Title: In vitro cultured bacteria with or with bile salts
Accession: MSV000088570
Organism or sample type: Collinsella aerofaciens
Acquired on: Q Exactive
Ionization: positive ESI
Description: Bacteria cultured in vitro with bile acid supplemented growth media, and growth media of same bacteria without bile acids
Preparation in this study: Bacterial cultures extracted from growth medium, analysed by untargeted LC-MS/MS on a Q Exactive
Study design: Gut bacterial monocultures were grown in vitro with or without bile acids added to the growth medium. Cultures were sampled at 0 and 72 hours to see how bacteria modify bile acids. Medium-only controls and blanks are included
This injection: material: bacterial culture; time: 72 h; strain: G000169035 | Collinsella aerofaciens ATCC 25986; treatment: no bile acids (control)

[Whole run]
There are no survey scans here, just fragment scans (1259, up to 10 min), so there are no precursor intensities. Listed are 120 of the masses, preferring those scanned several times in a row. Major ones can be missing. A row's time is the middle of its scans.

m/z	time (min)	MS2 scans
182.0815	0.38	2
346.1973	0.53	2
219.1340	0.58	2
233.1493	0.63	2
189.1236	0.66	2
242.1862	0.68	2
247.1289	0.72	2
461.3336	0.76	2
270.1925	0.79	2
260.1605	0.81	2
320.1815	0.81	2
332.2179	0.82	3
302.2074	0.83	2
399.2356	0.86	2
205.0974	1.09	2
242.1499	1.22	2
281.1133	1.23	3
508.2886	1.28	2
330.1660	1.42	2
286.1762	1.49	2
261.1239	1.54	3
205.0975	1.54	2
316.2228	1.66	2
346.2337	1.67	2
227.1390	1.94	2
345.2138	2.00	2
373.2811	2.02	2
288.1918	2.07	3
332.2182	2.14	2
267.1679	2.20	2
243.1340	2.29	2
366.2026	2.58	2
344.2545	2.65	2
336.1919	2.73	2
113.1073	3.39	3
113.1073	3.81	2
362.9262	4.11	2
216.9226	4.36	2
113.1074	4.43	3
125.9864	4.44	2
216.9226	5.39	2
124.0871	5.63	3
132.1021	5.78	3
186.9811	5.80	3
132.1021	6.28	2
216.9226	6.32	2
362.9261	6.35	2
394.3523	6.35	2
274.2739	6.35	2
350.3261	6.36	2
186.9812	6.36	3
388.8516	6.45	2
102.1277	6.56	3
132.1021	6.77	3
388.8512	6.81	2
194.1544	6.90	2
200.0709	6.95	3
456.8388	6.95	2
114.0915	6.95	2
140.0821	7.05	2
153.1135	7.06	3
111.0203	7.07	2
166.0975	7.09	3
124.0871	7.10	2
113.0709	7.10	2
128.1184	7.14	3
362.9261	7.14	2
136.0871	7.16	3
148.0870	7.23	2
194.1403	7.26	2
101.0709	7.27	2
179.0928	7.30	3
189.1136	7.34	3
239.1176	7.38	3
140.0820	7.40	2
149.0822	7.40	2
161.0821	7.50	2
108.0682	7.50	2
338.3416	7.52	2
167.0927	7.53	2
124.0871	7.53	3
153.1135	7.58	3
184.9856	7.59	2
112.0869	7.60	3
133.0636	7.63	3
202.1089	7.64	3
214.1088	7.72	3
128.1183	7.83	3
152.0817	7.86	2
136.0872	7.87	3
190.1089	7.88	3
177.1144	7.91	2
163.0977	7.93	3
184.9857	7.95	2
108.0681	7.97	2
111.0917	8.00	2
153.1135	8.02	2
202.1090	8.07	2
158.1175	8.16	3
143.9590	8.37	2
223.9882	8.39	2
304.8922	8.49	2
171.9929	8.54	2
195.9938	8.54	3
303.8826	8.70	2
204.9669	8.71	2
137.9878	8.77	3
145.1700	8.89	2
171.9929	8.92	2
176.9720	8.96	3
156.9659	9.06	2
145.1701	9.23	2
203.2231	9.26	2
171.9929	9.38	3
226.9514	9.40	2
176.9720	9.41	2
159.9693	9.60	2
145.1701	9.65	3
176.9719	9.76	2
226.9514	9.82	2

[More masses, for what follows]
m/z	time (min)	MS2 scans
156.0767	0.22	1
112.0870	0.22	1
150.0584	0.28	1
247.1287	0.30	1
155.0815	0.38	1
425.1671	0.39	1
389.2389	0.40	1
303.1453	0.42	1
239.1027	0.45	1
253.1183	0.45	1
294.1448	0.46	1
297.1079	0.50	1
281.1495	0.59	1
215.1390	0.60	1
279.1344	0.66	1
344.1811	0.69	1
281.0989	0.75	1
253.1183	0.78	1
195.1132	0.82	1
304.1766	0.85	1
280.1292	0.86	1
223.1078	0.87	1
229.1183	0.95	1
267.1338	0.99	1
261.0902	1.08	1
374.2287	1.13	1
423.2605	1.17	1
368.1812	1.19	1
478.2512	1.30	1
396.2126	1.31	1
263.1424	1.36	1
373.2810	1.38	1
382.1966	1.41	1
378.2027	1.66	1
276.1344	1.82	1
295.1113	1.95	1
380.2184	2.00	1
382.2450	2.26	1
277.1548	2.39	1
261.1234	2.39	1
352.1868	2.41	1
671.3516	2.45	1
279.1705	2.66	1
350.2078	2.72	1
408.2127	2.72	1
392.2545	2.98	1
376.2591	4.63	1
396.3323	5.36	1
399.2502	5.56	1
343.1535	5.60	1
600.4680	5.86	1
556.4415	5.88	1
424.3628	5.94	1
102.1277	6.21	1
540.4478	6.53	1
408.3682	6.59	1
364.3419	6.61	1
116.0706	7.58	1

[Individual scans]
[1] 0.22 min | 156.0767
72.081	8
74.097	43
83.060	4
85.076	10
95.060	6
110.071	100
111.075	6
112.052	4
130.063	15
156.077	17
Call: [M+H]+ of C6H9N3O2, probably histidine, NC(Cc1c[nH]cn1)C(=O)O. Likely class: Carboxylic acids and derivatives.
Fragment ions:
72.081 = C4H10N+ loss of C2N2O2
85.076 = C4H9N2+ loss of C2HNO2
95.060 = C5H7N2+ loss of CH3NO2
110.071 = C5H8N3+ histidine immonium
156.077 = precursor
Structure candidates for C6H9N3O2 [M+H]+, most likely first:
histidine, NC(Cc1c[nH]cn1)C(=O)O: 0.88
none of these: 0.12

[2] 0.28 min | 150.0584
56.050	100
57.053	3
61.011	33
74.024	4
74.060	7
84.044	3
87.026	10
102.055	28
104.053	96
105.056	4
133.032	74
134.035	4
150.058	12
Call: [M+H]+, C5H11NO2S, CSCCC(N)C(=O)O, Methionine [level 2].
Fragment ions:
56.050 = C3H6N+ loss of C2H6O2S
61.011 = C2H5S+ loss of C3H7NO2
74.024 = C2H4NO2+ loss of C3H8S
74.060 = C3H8NO+ loss of C2H4OS
84.044 = C4H6NO+
87.026 = C4H7S+ loss of CH5NO2
102.055 = C4H8NO2+ loss of CH4S
104.053 = C4H10NS+ loss of CH2O2
133.032 = C5H9O2S+ loss of NH3
150.058 = precursor

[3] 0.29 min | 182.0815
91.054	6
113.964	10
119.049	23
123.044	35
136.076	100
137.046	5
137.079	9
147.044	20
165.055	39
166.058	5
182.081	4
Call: C9H11NO3, seen as [M+H]+. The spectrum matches Tyrosine, NC(Cc1ccc(O)cc1)C(=O)O (MSI level 2).
Fragment ions:
91.054 = C7H7+ loss of C2H5NO3
119.049 = C8H7O+ loss of CH5NO2
123.044 = C7H7O2+ loss of C2H5NO
136.076 = C8H10NO+ loss of CH2O2
147.044 = C9H7O2+ loss of H2O + NH3
165.055 = C9H9O3+ loss of NH3
182.081 = precursor

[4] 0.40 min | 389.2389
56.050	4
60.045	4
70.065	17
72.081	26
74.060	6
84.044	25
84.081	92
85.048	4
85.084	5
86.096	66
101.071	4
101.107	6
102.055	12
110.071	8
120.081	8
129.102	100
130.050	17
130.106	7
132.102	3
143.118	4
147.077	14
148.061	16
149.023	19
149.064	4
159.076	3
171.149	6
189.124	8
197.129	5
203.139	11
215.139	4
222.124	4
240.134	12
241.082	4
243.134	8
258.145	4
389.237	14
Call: Tentatively glutamylleucyllysine, CC(C)CC(NC(=O)C(N)CCC(=O)O)C(=O)NC(CCCCN)C(=O)O or a related isomer (C17H32N4O6, [M+H]+).
Fragment ions:
70.065 = C4H8N+
72.081 = C4H10N+
74.060 = C3H8NO+
84.044 = C4H6NO+
84.081 = C5H10N+
86.096 = C5H12N+
101.107 = C5H13N2+
102.055 = C4H8NO2+
110.071 = C5H8N3+
120.081 = C8H10N+
129.102 = C6H13N2O+
130.050 = C5H8NO3+
143.118 = C7H15N2O+
147.077 = C5H11N2O3+
148.061 = C5H10NO4+
149.023 = C8H5O3+
171.149 = C9H19N2O+
189.124 = C8H17N2O3+
197.129 = C10H17N2O2+
203.139 = C9H19N2O3+
240.134 = C11H18N3O3+
243.134 = C11H19N2O4+
389.237 = precursor
Structure candidates for C17H32N4O6 [M+H]+, most likely first:
glutamylleucyllysine, CC(C)CC(NC(=O)C(N)CCC(=O)O)C(=O)NC(CCCCN)C(=O)O: 0.20
leucylglutamyllysine, CC(C)CC(N)C(=O)NC(CCC(=O)O)C(=O)NC(CCCCN)C(=O)O: 0.09
glutamylisoleucyllysine, CCC(C)C(NC(=O)C(N)CCC(=O)O)C(=O)NC(CCCCN)C(=O)O: 0.06
IEK, CCC(C)C(N)C(=O)NC(CCC(=O)O)C(=O)NC(CCCCN)C(=O)O: 0.04
none of these: 0.61

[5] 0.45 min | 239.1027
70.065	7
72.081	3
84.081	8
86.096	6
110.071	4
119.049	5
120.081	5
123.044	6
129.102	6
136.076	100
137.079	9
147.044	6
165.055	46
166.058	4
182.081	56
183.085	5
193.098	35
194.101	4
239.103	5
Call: Neutral formula C11H14N2O4 ([M+H]+); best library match Gly-Tyr, SMILES NCC(=O)NC(Cc1ccc(O)cc1)C(=O)O.
Fragment ions:
70.065 = C4H8N+
72.081 = C4H10N+
84.081 = C5H10N+
86.096 = C5H12N+
119.049 = C8H7O+
120.081 = C8H10N+ phenylalanine immonium
123.044 = C7H7O2+
136.076 = C8H10NO+ tyrosine immonium
147.044 = C9H7O2+ loss of C2H8N2O2
165.055 = C9H9O3+ loss of C2H6N2O
182.081 = C9H12NO3+ loss of C2H3NO
193.098 = C10H13N2O2+ loss of CH2O2
239.103 = precursor

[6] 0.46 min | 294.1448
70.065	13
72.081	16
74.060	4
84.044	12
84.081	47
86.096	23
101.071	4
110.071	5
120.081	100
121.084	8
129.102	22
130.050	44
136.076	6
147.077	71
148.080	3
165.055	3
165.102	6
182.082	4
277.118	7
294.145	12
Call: Tentative: Phe-Gln (C14H19N3O4, [M+H]+), NC(=O)CCC(NC(=O)C(N)Cc1ccccc1)C(=O)O, or a close isomer. Belongs to Organic acids and derivatives > Carboxylic acids and derivatives.
Fragment ions:
84.044 = C4H6NO+
84.081 = C5H10N+
86.096 = C5H12N+
101.071 = C4H9N2O+
120.081 = C8H10N+
129.102 = C6H13N2O+
130.050 = C5H8NO3+
147.077 = C5H11N2O3+
165.102 = C9H13N2O+
277.118 = C14H17N2O4+ loss of NH3
294.145 = precursor

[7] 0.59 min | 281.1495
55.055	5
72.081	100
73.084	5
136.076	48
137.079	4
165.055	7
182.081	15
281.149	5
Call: [M+H]+ of Val-Tyr (C14H20N2O4); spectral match. CC(C)C(N)C(=O)NC(Cc1ccc(O)cc1)C(=O)O. Belongs to Organic acids and derivatives / Carboxylic acids and derivatives.
Fragment ions:
55.055 = C4H7+
72.081 = C4H10N+ valine immonium
136.076 = C8H10NO+ tyrosine immonium
165.055 = C9H9O3+
182.081 = C9H12NO3+ loss of C5H9NO
281.149 = precursor

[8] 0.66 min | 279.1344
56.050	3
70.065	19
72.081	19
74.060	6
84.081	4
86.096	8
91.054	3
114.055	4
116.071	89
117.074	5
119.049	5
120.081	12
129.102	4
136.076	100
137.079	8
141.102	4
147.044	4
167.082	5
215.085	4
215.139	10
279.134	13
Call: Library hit: tyrosyl-proline; C14H18N2O4; [M+H]+; NC(Cc1ccc(O)cc1)C(=O)N1CCCC1C(=O)O. Class: Carboxylic acids and derivatives.
Fragment ions:
70.065 = C4H8N+ pyrrolinium (proline/pyrrolidine immonium)
72.081 = C4H10N+
84.081 = C5H10N+
86.096 = C5H12N+
91.054 = C7H7+ benzyl/tropylium
114.055 = C5H8NO2+
116.071 = C5H10NO2+
119.049 = C8H7O+
120.081 = C8H10N+ phenylalanine immonium
136.076 = C8H10NO+ tyrosine immonium
147.044 = C9H7O2+
279.134 = precursor

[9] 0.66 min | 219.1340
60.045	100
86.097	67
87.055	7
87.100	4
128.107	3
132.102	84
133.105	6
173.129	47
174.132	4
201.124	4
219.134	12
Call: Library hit: Serylleucine; C9H18N2O4; [M+H]+; CC(C)CC(NC(=O)C(N)CO)C(=O)O. Regioisomers cannot be ruled out by MS2. Compound class: Carboxylic acids and derivatives.
Fragment ions:
60.045 = C2H6NO+
86.097 = C5H12N+
87.055 = C3H7N2O+
128.107 = C7H14NO+ loss of C2H5NO3
132.102 = C6H14NO2+ loss of C3H5NO2
173.129 = C8H17N2O2+ loss of CH2O2
201.124 = C9H17N2O3+ loss of H2O
219.134 = precursor

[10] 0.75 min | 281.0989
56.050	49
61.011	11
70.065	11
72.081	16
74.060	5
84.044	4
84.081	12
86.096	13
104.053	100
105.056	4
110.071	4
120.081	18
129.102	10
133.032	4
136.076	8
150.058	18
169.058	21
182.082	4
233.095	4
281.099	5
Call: Likely H-met-met-oh, CSCCC(N)C(=O)NC(CCSC)C(=O)O or a close isomer (C10H20N2O3S2, [M+H]+). Likely class: Carboxylic acids and derivatives.
Fragment ions:
56.050 = C3H6N+
61.011 = C2H5S+
70.065 = C4H8N+
72.081 = C4H10N+
74.060 = C3H8NO+
84.081 = C5H10N+
86.096 = C5H12N+
104.053 = C4H10NS+
120.081 = C8H10N+
129.102 = C6H13N2O+
133.032 = C5H9O2S+
136.076 = C8H10NO+
150.058 = C5H12NO2S+
281.099 = precursor

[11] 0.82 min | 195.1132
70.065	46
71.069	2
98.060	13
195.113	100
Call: Tentatively O=C1C2CCCN2C(=O)C2CCCN12 or a related isomer (C10H14N2O2, [M+H]+).
Fragment ions:
70.065 = C4H8N+
98.060 = C5H8NO+ loss of C5H7NO
195.113 = precursor

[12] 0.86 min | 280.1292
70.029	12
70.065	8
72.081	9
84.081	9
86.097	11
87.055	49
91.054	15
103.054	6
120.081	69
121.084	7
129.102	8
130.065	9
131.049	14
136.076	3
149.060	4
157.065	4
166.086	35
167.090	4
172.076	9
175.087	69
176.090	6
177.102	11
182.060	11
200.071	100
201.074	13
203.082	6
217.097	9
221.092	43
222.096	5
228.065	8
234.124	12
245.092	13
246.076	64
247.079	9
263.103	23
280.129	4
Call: C13H17N3O4, seen as [M+H]+. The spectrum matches asparaginyl-phenylalanine, c1ccc(CC(NC(=O)C(N)CC(N)=O)C(=O)O)cc1 (MSI level 2). Belongs to Carboxylic acids and derivatives.
Fragment ions:
70.029 = C3H4NO+
70.065 = C4H8N+
72.081 = C4H10N+
84.081 = C5H10N+
86.097 = C5H12N+
87.055 = C3H7N2O+
91.054 = C7H7+ benzyl/tropylium
103.054 = C8H7+
120.081 = C8H10N+ phenylalanine immonium
130.065 = C9H8N+
131.049 = C9H7O+
149.060 = C9H9O2+
157.065 = C11H9O+
166.086 = C9H12NO2+
172.076 = C11H10NO+
175.087 = C10H11N2O+
177.102 = C10H13N2O+
182.060 = C12H8NO+
200.071 = C12H10NO2+
203.082 = C11H11N2O2+ loss of C2H7NO2
217.097 = C12H13N2O2+ loss of CH5NO2
221.092 = C11H13N2O3+ loss of C2H5NO
234.124 = C12H16N3O2+ loss of CH2O2
245.092 = C13H13N2O3+ loss of H2O + NH3
263.103 = C13H15N2O4+ loss of NH3
280.129 = precursor

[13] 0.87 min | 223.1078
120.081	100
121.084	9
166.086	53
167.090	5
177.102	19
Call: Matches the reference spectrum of Glycyl-L-phenylalanine. Formula C11H14N2O3, ion [M+H]+, structure NCC(=O)NC(Cc1ccccc1)C(=O)O.
Fragment ions:
120.081 = C8H10N+ phenylalanine immonium
166.086 = C9H12NO2+ loss of C2H3NO
177.102 = C10H13N2O+ loss of CH2O2

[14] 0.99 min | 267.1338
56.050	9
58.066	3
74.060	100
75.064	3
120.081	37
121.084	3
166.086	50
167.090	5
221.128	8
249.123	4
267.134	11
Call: Putatively H-Thr-Phe-OH (C13H18N2O4, [M+H]+): CC(O)C(N)C(=O)NC(Cc1ccccc1)C(=O)O. Class: Organic acids and derivatives / Carboxylic acids and derivatives.
Fragment ions:
56.050 = C3H6N+
58.066 = C3H8N+
74.060 = C3H8NO+
120.081 = C8H10N+ phenylalanine immonium
166.086 = C9H12NO2+
221.128 = C12H17N2O2+ loss of CH2O2
249.123 = C13H17N2O3+ loss of H2O
267.134 = precursor

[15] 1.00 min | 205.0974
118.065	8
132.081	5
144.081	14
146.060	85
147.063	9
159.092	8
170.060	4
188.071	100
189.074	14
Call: C11H12N2O2, seen as [M+H]+. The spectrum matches Tryptophan, NC(Cc1c[nH]c2ccccc12)C(=O)O (MSI level 2). Alternative with the same formula: O=C(O)CNCc1c[nH]c2ccccc12. Compound class: Indoles and derivatives.
Fragment ions:
118.065 = C8H8N+ loss of C3H5NO2
132.081 = C9H10N+ loss of C2H3NO2
144.081 = C10H10N+ loss of CH3NO2
146.060 = C9H8NO+ loss of C2H5NO
159.092 = C10H11N2+ loss of CH2O2
170.060 = C11H8NO+ loss of H2O + NH3
188.071 = C11H10NO2+ loss of NH3

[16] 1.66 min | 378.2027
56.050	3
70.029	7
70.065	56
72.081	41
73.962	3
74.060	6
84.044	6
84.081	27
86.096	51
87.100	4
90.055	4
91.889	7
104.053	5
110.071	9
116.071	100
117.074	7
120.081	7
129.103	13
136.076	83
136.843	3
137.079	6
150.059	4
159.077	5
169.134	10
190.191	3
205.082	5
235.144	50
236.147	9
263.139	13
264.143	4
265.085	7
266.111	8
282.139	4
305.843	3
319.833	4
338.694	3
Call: Tentatively Val-Tyr-Pro, CC(C)C(N)C(=O)NC(Cc1ccc(O)cc1)C(=O)N1CCCC1C(=O)O or a related isomer (C19H27N3O5, [M+H]+). Likely class: Carboxylic acids and derivatives.
Fragment ions:
70.029 = C3H4NO+
70.065 = C4H8N+
72.081 = C4H10N+
74.060 = C3H8NO+
84.044 = C4H6NO+
84.081 = C5H10N+
86.096 = C5H12N+
90.055 = C3H8NO2+
110.071 = C5H8N3+
116.071 = C5H10NO2+
120.081 = C8H10N+
129.103 = C6H13N2O+
136.076 = C8H10NO+
159.077 = C6H11N2O3+
169.134 = C9H17N2O+
205.082 = C7H13N2O5+
235.144 = C13H19N2O2+
263.139 = C14H19N2O3+
Structure candidates for C19H27N3O5 [M+H]+, most likely first:
Val-Tyr-Pro, CC(C)C(N)C(=O)NC(Cc1ccc(O)cc1)C(=O)N1CCCC1C(=O)O: 0.25
Tyr-Val-Pro, CC(C)C(NC(=O)C(N)Cc1ccc(O)cc1)C(=O)N1CCCC1C(=O)O: 0.21
none of these: 0.54

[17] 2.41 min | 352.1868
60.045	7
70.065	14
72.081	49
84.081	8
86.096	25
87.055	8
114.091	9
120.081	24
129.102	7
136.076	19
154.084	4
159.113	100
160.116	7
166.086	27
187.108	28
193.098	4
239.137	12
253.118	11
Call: Tentatively Val-Ser-Phe, CC(C)C(N)C(=O)NC(CO)C(=O)NC(Cc1ccccc1)C(=O)O or a related isomer (C17H25N3O5, [M+H]+). Likely class: Polypeptides.
Fragment ions:
60.045 = C2H6NO+
70.065 = C4H8N+
72.081 = C4H10N+
84.081 = C5H10N+
86.096 = C5H12N+
87.055 = C3H7N2O+
114.091 = C6H12NO+
120.081 = C8H10N+
129.102 = C6H13N2O+
136.076 = C8H10NO+
159.113 = C7H15N2O2+
166.086 = C9H12NO2+
187.108 = C8H15N2O3+
193.098 = C10H13N2O2+
253.118 = C12H17N2O4+ loss of C5H9NO

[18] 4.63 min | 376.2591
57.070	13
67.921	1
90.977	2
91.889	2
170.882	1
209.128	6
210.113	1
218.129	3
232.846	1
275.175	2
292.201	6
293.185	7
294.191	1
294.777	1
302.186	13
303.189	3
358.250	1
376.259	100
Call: [M+H]+ of C21H33N3O3, probably CC(C)(C)C(=O)Nc1cc(NC(=O)C(C)(C)C)cc(NC(=O)C(C)(C)C)c1.
Fragment ions:
57.070 = C4H9+
209.128 = C11H17N2O2+
210.113 = C11H16NO3+
218.129 = C12H16N3O+
275.175 = C16H23N2O2+
292.201 = C16H26N3O2+ loss of C5H8O
293.185 = C16H25N2O3+ loss of C5H9N
302.186 = C17H24N3O2+ loss of C4H10O
358.250 = C21H32N3O2+ loss of H2O
376.259 = precursor
Structure candidates for C21H33N3O3 [M+H]+, most likely first:
CC(C)(C)C(=O)Nc1cc(NC(=O)C(C)(C)C)cc(NC(=O)C(C)(C)C)c1: 0.74
none of these: 0.26

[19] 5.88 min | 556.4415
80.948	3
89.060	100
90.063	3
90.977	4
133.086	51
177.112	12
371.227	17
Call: Likely Octaethylene glycol monododecyl ether, CCCCCCCCCCCCOCCOCCOCCOCCOCCOCCOCCOCCO or a close isomer (C28H58O9, [M+NH4]+). Likely class: Organooxygen compounds.
Fragment ions:
89.060 = C4H9O2+
133.086 = C6H13O3+
177.112 = C8H17O4+
371.227 = C16H35O9+

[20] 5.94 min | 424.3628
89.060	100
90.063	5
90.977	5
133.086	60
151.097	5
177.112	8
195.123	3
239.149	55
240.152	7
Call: Likely Laureth-5, CCCCCCCCCCCCOCCOCCOCCOCCOCCO or a close isomer (C22H46O6, [M+NH4]+). Likely class: Organooxygen compounds.
Fragment ions:
151.097 = C6H15O4+
239.149 = C10H23O6+
Structure candidates for C22H46O6 [M+NH4]+, most likely first:
Laureth-5, CCCCCCCCCCCCOCCOCCOCCOCCOCCO: 0.49
CCCCCCCCCCC(C)OCCOCCOCCOCCOCCO: 0.17
CCCCCCCCCC(CC)OCCOCCOCCOCCOCCO: 0.09
CCCCCCCC(CCCC)OCCOCCOCCOCCOCCO: 0.04
none of these: 0.21

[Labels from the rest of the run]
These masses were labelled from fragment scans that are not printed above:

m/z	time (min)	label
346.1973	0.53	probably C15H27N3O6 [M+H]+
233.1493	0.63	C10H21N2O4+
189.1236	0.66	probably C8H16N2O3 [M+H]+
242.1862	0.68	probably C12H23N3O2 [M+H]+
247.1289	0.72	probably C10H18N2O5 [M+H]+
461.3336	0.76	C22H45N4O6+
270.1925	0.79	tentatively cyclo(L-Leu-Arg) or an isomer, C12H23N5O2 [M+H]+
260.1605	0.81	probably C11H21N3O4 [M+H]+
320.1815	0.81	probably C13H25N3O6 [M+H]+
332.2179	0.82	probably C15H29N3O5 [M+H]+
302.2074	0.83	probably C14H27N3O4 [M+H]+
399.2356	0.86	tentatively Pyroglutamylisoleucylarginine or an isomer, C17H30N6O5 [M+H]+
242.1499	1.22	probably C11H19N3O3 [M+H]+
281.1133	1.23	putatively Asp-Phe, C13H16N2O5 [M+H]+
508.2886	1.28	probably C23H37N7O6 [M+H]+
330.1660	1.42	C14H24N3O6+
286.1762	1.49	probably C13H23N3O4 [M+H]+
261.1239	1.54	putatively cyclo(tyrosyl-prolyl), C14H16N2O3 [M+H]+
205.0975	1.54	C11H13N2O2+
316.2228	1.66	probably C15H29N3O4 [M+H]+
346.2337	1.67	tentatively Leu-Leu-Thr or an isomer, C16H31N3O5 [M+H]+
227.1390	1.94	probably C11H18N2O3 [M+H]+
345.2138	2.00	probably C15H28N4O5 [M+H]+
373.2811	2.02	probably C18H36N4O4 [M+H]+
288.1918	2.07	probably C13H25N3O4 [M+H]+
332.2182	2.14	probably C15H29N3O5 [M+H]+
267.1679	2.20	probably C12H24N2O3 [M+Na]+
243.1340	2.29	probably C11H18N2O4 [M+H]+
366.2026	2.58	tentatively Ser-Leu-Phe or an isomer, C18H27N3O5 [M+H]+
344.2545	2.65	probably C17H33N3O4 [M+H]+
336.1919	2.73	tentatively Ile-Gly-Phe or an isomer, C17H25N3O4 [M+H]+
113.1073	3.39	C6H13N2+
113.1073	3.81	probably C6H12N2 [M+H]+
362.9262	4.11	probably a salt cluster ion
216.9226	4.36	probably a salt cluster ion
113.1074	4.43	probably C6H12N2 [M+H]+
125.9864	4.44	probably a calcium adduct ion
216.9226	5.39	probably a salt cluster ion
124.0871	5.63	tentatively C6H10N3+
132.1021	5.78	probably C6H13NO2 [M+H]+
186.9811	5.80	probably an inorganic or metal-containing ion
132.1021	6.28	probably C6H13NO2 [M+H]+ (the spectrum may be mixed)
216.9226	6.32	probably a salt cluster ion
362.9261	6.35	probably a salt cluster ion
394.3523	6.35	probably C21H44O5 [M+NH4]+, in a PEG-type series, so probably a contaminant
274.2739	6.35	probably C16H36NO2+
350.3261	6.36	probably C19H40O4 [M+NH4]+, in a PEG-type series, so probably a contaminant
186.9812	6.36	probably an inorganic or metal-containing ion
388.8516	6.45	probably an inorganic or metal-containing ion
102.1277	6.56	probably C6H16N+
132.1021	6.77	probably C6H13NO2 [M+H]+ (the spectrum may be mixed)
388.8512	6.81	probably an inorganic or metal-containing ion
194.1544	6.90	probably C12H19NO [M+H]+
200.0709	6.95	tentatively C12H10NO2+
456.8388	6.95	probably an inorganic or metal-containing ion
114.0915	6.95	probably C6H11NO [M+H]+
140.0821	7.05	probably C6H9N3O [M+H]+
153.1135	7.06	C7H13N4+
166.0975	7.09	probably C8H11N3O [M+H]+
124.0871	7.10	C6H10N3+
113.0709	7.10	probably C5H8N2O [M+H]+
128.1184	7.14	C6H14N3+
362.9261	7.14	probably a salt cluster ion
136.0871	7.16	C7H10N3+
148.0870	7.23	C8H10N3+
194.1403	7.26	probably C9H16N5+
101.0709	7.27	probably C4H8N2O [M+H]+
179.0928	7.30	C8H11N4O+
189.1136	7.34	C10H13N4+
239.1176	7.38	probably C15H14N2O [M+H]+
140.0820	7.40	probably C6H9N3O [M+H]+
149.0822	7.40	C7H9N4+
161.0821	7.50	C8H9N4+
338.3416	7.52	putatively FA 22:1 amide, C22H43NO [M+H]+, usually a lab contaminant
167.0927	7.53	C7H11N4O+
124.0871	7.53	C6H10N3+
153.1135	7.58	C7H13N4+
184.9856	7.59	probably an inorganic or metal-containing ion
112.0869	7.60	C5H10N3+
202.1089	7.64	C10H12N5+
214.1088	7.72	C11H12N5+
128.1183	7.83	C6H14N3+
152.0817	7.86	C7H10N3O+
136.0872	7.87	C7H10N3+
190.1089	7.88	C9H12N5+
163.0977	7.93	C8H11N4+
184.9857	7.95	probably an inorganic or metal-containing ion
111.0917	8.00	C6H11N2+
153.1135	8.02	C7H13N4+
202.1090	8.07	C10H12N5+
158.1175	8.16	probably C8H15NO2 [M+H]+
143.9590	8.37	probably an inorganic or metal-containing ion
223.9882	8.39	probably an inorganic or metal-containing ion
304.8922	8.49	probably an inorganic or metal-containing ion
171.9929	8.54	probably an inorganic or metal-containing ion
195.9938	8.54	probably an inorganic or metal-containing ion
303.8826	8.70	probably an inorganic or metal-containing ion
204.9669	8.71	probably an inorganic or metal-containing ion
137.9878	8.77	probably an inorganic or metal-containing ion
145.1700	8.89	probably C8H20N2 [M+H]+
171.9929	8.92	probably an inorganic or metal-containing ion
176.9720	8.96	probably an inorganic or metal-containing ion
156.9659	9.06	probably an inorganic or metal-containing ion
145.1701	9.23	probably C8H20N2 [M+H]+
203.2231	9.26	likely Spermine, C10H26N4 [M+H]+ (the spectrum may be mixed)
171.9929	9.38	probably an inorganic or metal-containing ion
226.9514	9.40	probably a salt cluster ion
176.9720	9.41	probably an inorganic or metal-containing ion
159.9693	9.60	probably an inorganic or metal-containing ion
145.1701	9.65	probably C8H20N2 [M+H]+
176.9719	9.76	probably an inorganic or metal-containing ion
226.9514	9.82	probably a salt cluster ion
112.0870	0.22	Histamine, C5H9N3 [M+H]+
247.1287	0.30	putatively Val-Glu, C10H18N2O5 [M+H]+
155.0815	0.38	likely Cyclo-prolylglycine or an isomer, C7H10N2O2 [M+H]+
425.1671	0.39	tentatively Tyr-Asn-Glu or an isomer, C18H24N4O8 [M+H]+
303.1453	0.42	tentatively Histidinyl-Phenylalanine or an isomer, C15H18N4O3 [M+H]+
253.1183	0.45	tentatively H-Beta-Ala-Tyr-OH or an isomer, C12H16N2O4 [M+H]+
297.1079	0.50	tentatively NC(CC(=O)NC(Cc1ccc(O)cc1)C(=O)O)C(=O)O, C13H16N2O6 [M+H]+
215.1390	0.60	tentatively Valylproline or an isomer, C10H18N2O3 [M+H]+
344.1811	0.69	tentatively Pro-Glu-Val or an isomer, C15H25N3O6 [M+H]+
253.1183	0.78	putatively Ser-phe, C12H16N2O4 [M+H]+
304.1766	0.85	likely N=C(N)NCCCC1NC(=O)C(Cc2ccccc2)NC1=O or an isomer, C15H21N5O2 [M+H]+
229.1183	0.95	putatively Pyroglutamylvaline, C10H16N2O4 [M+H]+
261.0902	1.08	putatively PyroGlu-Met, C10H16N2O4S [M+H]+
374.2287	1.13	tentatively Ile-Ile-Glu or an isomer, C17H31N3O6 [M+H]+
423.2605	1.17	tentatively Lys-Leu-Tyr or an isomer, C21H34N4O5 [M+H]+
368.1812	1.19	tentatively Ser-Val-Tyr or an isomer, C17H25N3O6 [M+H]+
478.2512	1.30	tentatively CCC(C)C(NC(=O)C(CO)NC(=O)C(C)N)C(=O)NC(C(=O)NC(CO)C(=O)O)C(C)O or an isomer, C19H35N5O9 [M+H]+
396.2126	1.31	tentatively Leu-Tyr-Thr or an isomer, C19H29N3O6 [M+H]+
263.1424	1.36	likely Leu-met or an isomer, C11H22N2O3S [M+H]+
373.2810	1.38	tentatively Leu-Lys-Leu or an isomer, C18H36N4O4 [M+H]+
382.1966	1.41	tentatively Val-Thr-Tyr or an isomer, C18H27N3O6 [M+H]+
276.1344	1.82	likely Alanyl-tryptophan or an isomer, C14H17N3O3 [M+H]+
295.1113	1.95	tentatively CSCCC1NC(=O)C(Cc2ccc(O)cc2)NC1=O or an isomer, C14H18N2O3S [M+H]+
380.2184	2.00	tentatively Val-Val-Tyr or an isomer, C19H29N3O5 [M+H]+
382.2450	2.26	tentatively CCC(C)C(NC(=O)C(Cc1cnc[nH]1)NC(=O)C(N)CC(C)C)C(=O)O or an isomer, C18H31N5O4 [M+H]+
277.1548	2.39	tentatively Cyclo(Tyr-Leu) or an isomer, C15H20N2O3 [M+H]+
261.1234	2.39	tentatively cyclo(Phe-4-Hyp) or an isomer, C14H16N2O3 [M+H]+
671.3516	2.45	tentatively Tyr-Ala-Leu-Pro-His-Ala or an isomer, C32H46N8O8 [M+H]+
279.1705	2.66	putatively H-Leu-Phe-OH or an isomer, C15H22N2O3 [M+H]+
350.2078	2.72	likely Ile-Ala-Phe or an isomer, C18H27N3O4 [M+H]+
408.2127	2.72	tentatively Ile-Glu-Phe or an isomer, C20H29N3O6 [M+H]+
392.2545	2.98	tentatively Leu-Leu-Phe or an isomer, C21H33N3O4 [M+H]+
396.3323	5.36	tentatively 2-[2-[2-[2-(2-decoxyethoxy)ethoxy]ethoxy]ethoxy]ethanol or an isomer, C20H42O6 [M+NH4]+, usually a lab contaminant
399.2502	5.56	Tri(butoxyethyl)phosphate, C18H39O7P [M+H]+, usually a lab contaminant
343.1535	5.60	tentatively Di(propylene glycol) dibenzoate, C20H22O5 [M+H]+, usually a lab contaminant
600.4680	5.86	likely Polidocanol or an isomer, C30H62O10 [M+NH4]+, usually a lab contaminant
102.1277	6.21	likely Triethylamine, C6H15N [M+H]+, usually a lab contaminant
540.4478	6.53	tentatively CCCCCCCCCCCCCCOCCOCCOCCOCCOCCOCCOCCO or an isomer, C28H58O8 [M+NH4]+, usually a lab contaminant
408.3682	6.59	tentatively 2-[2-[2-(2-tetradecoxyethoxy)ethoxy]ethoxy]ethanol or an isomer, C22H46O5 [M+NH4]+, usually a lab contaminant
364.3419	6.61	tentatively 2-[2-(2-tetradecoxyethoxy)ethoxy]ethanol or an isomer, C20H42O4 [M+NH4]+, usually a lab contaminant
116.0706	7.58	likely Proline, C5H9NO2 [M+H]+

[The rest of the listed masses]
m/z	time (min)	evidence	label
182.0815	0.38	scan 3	putatively Tyrosine, C9H11NO3 [M+H]+
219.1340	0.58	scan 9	putatively Serylleucine or an isomer, C9H18N2O4 [M+H]+
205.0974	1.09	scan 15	putatively Tryptophan or an isomer, C11H12N2O2 [M+H]+
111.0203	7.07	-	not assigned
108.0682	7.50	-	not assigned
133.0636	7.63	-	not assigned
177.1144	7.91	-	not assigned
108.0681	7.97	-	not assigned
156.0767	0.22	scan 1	likely histidine, C6H9N3O2 [M+H]+
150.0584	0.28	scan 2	putatively Methionine, C5H11NO2S [M+H]+
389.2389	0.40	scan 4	tentatively glutamylleucyllysine or an isomer, C17H32N4O6 [M+H]+
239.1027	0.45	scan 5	putatively Gly-Tyr, C11H14N2O4 [M+H]+
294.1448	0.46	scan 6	tentatively Phe-Gln or an isomer, C14H19N3O4 [M+H]+
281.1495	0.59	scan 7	putatively Val-Tyr, C14H20N2O4 [M+H]+
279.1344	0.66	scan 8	putatively tyrosyl-proline, C14H18N2O4 [M+H]+
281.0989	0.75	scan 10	likely H-met-met-oh or an isomer, C10H20N2O3S2 [M+H]+
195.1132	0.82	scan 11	tentatively O=C1C2CCCN2C(=O)C2CCCN12 or an isomer, C10H14N2O2 [M+H]+
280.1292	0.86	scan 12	putatively asparaginyl-phenylalanine, C13H17N3O4 [M+H]+
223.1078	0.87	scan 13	putatively Glycyl-L-phenylalanine, C11H14N2O3 [M+H]+
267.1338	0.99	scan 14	putatively H-Thr-Phe-OH, C13H18N2O4 [M+H]+
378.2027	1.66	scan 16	tentatively Val-Tyr-Pro or an isomer, C19H27N3O5 [M+H]+
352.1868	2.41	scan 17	tentatively Val-Ser-Phe or an isomer, C17H25N3O5 [M+H]+
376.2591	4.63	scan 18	likely CC(C)(C)C(=O)Nc1cc(NC(=O)C(C)(C)C)cc(NC(=O)C(C)(C)C)c1, C21H33N3O3 [M+H]+, usually a lab contaminant
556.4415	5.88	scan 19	likely Octaethylene glycol monododecyl ether or an isomer, C28H58O9 [M+NH4]+, usually a lab contaminant
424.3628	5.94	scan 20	likely Laureth-5 or an isomer, C22H46O6 [M+NH4]+, usually a lab contaminant

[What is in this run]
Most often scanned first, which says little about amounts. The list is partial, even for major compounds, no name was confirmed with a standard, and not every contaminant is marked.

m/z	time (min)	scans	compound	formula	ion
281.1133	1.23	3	putatively Asp-Phe	C13H16N2O5	[M+H]+
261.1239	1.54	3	putatively cyclo(tyrosyl-prolyl)	C14H16N2O3	[M+H]+
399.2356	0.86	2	tentatively Pyroglutamylisoleucylarginine or an isomer	C17H30N6O5	[M+H]+
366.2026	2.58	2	tentatively Ser-Leu-Phe or an isomer	C18H27N3O5	[M+H]+
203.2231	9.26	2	likely Spermine (the spectrum may be mixed)	C10H26N4	[M+H]+
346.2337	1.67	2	tentatively Leu-Leu-Thr or an isomer	C16H31N3O5	[M+H]+
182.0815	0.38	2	putatively Tyrosine	C9H11NO3	[M+H]+
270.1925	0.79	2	tentatively cyclo(L-Leu-Arg) or an isomer	C12H23N5O2	[M+H]+
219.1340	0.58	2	putatively Serylleucine or an isomer	C9H18N2O4	[M+H]+
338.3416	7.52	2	putatively FA 22:1 amide, usually a lab contaminant	C22H43NO	[M+H]+
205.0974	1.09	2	putatively Tryptophan or an isomer	C11H12N2O2	[M+H]+
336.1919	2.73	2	tentatively Ile-Gly-Phe or an isomer	C17H25N3O4	[M+H]+
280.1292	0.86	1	putatively asparaginyl-phenylalanine	C13H17N3O4	[M+H]+
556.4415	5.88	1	likely Octaethylene glycol monododecyl ether or an isomer, usually a lab contaminant	C28H58O9	[M+NH4]+
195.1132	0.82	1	tentatively O=C1C2CCCN2C(=O)C2CCCN12 or an isomer	C10H14N2O2	[M+H]+
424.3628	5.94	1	likely Laureth-5 or an isomer, usually a lab contaminant	C22H46O6	[M+NH4]+
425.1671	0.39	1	tentatively Tyr-Asn-Glu or an isomer	C18H24N4O8	[M+H]+
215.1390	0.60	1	tentatively Valylproline or an isomer	C10H18N2O3	[M+H]+
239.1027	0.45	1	putatively Gly-Tyr	C11H14N2O4	[M+H]+
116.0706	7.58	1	likely Proline	C5H9NO2	[M+H]+
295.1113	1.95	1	tentatively CSCCC1NC(=O)C(Cc2ccc(O)cc2)NC1=O or an isomer	C14H18N2O3S	[M+H]+
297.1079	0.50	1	tentatively NC(CC(=O)NC(Cc1ccc(O)cc1)C(=O)O)C(=O)O	C13H16N2O6	[M+H]+
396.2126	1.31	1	tentatively Leu-Tyr-Thr or an isomer	C19H29N3O6	[M+H]+
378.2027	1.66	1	tentatively Val-Tyr-Pro or an isomer	C19H27N3O5	[M+H]+
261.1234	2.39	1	tentatively cyclo(Phe-4-Hyp) or an isomer	C14H16N2O3	[M+H]+
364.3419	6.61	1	tentatively 2-[2-(2-tetradecoxyethoxy)ethoxy]ethanol or an isomer, usually a lab contaminant	C20H42O4	[M+NH4]+
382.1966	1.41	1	tentatively Val-Thr-Tyr or an isomer	C18H27N3O6	[M+H]+
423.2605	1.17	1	tentatively Lys-Leu-Tyr or an isomer	C21H34N4O5	[M+H]+
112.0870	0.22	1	Histamine	C5H9N3	[M+H]+
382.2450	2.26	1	tentatively CCC(C)C(NC(=O)C(Cc1cnc[nH]1)NC(=O)C(N)CC(C)C)C(=O)O or an isomer	C18H31N5O4	[M+H]+
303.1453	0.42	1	tentatively Histidinyl-Phenylalanine or an isomer	C15H18N4O3	[M+H]+
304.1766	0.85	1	likely N=C(N)NCCCC1NC(=O)C(Cc2ccccc2)NC1=O or an isomer	C15H21N5O2	[M+H]+
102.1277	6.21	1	likely Triethylamine, usually a lab contaminant	C6H15N	[M+H]+
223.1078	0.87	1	putatively Glycyl-L-phenylalanine	C11H14N2O3	[M+H]+
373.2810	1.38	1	tentatively Leu-Lys-Leu or an isomer	C18H36N4O4	[M+H]+
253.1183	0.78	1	putatively Ser-phe	C12H16N2O4	[M+H]+
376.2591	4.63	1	likely CC(C)(C)C(=O)Nc1cc(NC(=O)C(C)(C)C)cc(NC(=O)C(C)(C)C)c1, usually a lab contaminant	C21H33N3O3	[M+H]+
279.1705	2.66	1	putatively H-Leu-Phe-OH or an isomer	C15H22N2O3	[M+H]+
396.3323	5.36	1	tentatively 2-[2-[2-[2-(2-decoxyethoxy)ethoxy]ethoxy]ethoxy]ethanol or an isomer, usually a lab contaminant	C20H42O6	[M+NH4]+
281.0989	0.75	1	likely H-met-met-oh or an isomer	C10H20N2O3S2	[M+H]+
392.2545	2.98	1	tentatively Leu-Leu-Phe or an isomer	C21H33N3O4	[M+H]+
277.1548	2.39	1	tentatively Cyclo(Tyr-Leu) or an isomer	C15H20N2O3	[M+H]+
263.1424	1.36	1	likely Leu-met or an isomer	C11H22N2O3S	[M+H]+
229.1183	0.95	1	putatively Pyroglutamylvaline	C10H16N2O4	[M+H]+
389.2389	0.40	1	tentatively glutamylleucyllysine or an isomer	C17H32N4O6	[M+H]+
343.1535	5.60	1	tentatively Di(propylene glycol) dibenzoate, usually a lab contaminant	C20H22O5	[M+H]+
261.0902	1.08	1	putatively PyroGlu-Met	C10H16N2O4S	[M+H]+
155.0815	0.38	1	likely Cyclo-prolylglycine or an isomer	C7H10N2O2	[M+H]+
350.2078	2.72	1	likely Ile-Ala-Phe or an isomer	C18H27N3O4	[M+H]+
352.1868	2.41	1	tentatively Val-Ser-Phe or an isomer	C17H25N3O5	[M+H]+
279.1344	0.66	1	putatively tyrosyl-proline	C14H18N2O4	[M+H]+
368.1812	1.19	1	tentatively Ser-Val-Tyr or an isomer	C17H25N3O6	[M+H]+
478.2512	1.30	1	tentatively CCC(C)C(NC(=O)C(CO)NC(=O)C(C)N)C(=O)NC(C(=O)NC(CO)C(=O)O)C(C)O or an isomer	C19H35N5O9	[M+H]+
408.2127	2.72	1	tentatively Ile-Glu-Phe or an isomer	C20H29N3O6	[M+H]+
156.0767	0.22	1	likely histidine	C6H9N3O2	[M+H]+
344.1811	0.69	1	tentatively Pro-Glu-Val or an isomer	C15H25N3O6	[M+H]+
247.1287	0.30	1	putatively Val-Glu	C10H18N2O5	[M+H]+
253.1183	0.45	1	tentatively H-Beta-Ala-Tyr-OH or an isomer	C12H16N2O4	[M+H]+
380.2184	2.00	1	tentatively Val-Val-Tyr or an isomer	C19H29N3O5	[M+H]+
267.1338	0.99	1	putatively H-Thr-Phe-OH	C13H18N2O4	[M+H]+
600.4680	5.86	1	likely Polidocanol or an isomer, usually a lab contaminant	C30H62O10	[M+NH4]+
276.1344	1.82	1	likely Alanyl-tryptophan or an isomer	C14H17N3O3	[M+H]+
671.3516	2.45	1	tentatively Tyr-Ala-Leu-Pro-His-Ala or an isomer	C32H46N8O8	[M+H]+
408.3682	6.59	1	tentatively 2-[2-[2-(2-tetradecoxyethoxy)ethoxy]ethoxy]ethanol or an isomer, usually a lab contaminant	C22H46O5	[M+NH4]+
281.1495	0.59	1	putatively Val-Tyr	C14H20N2O4	[M+H]+
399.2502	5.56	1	Tri(butoxyethyl)phosphate, usually a lab contaminant	C18H39O7P	[M+H]+
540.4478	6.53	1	tentatively CCCCCCCCCCCCCCOCCOCCOCCOCCOCCOCCOCCO or an isomer, usually a lab contaminant	C28H58O8	[M+NH4]+
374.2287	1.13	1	tentatively Ile-Ile-Glu or an isomer	C17H31N3O6	[M+H]+
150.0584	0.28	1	putatively Methionine	C5H11NO2S	[M+H]+
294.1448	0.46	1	tentatively Phe-Gln or an isomer	C14H19N3O4	[M+H]+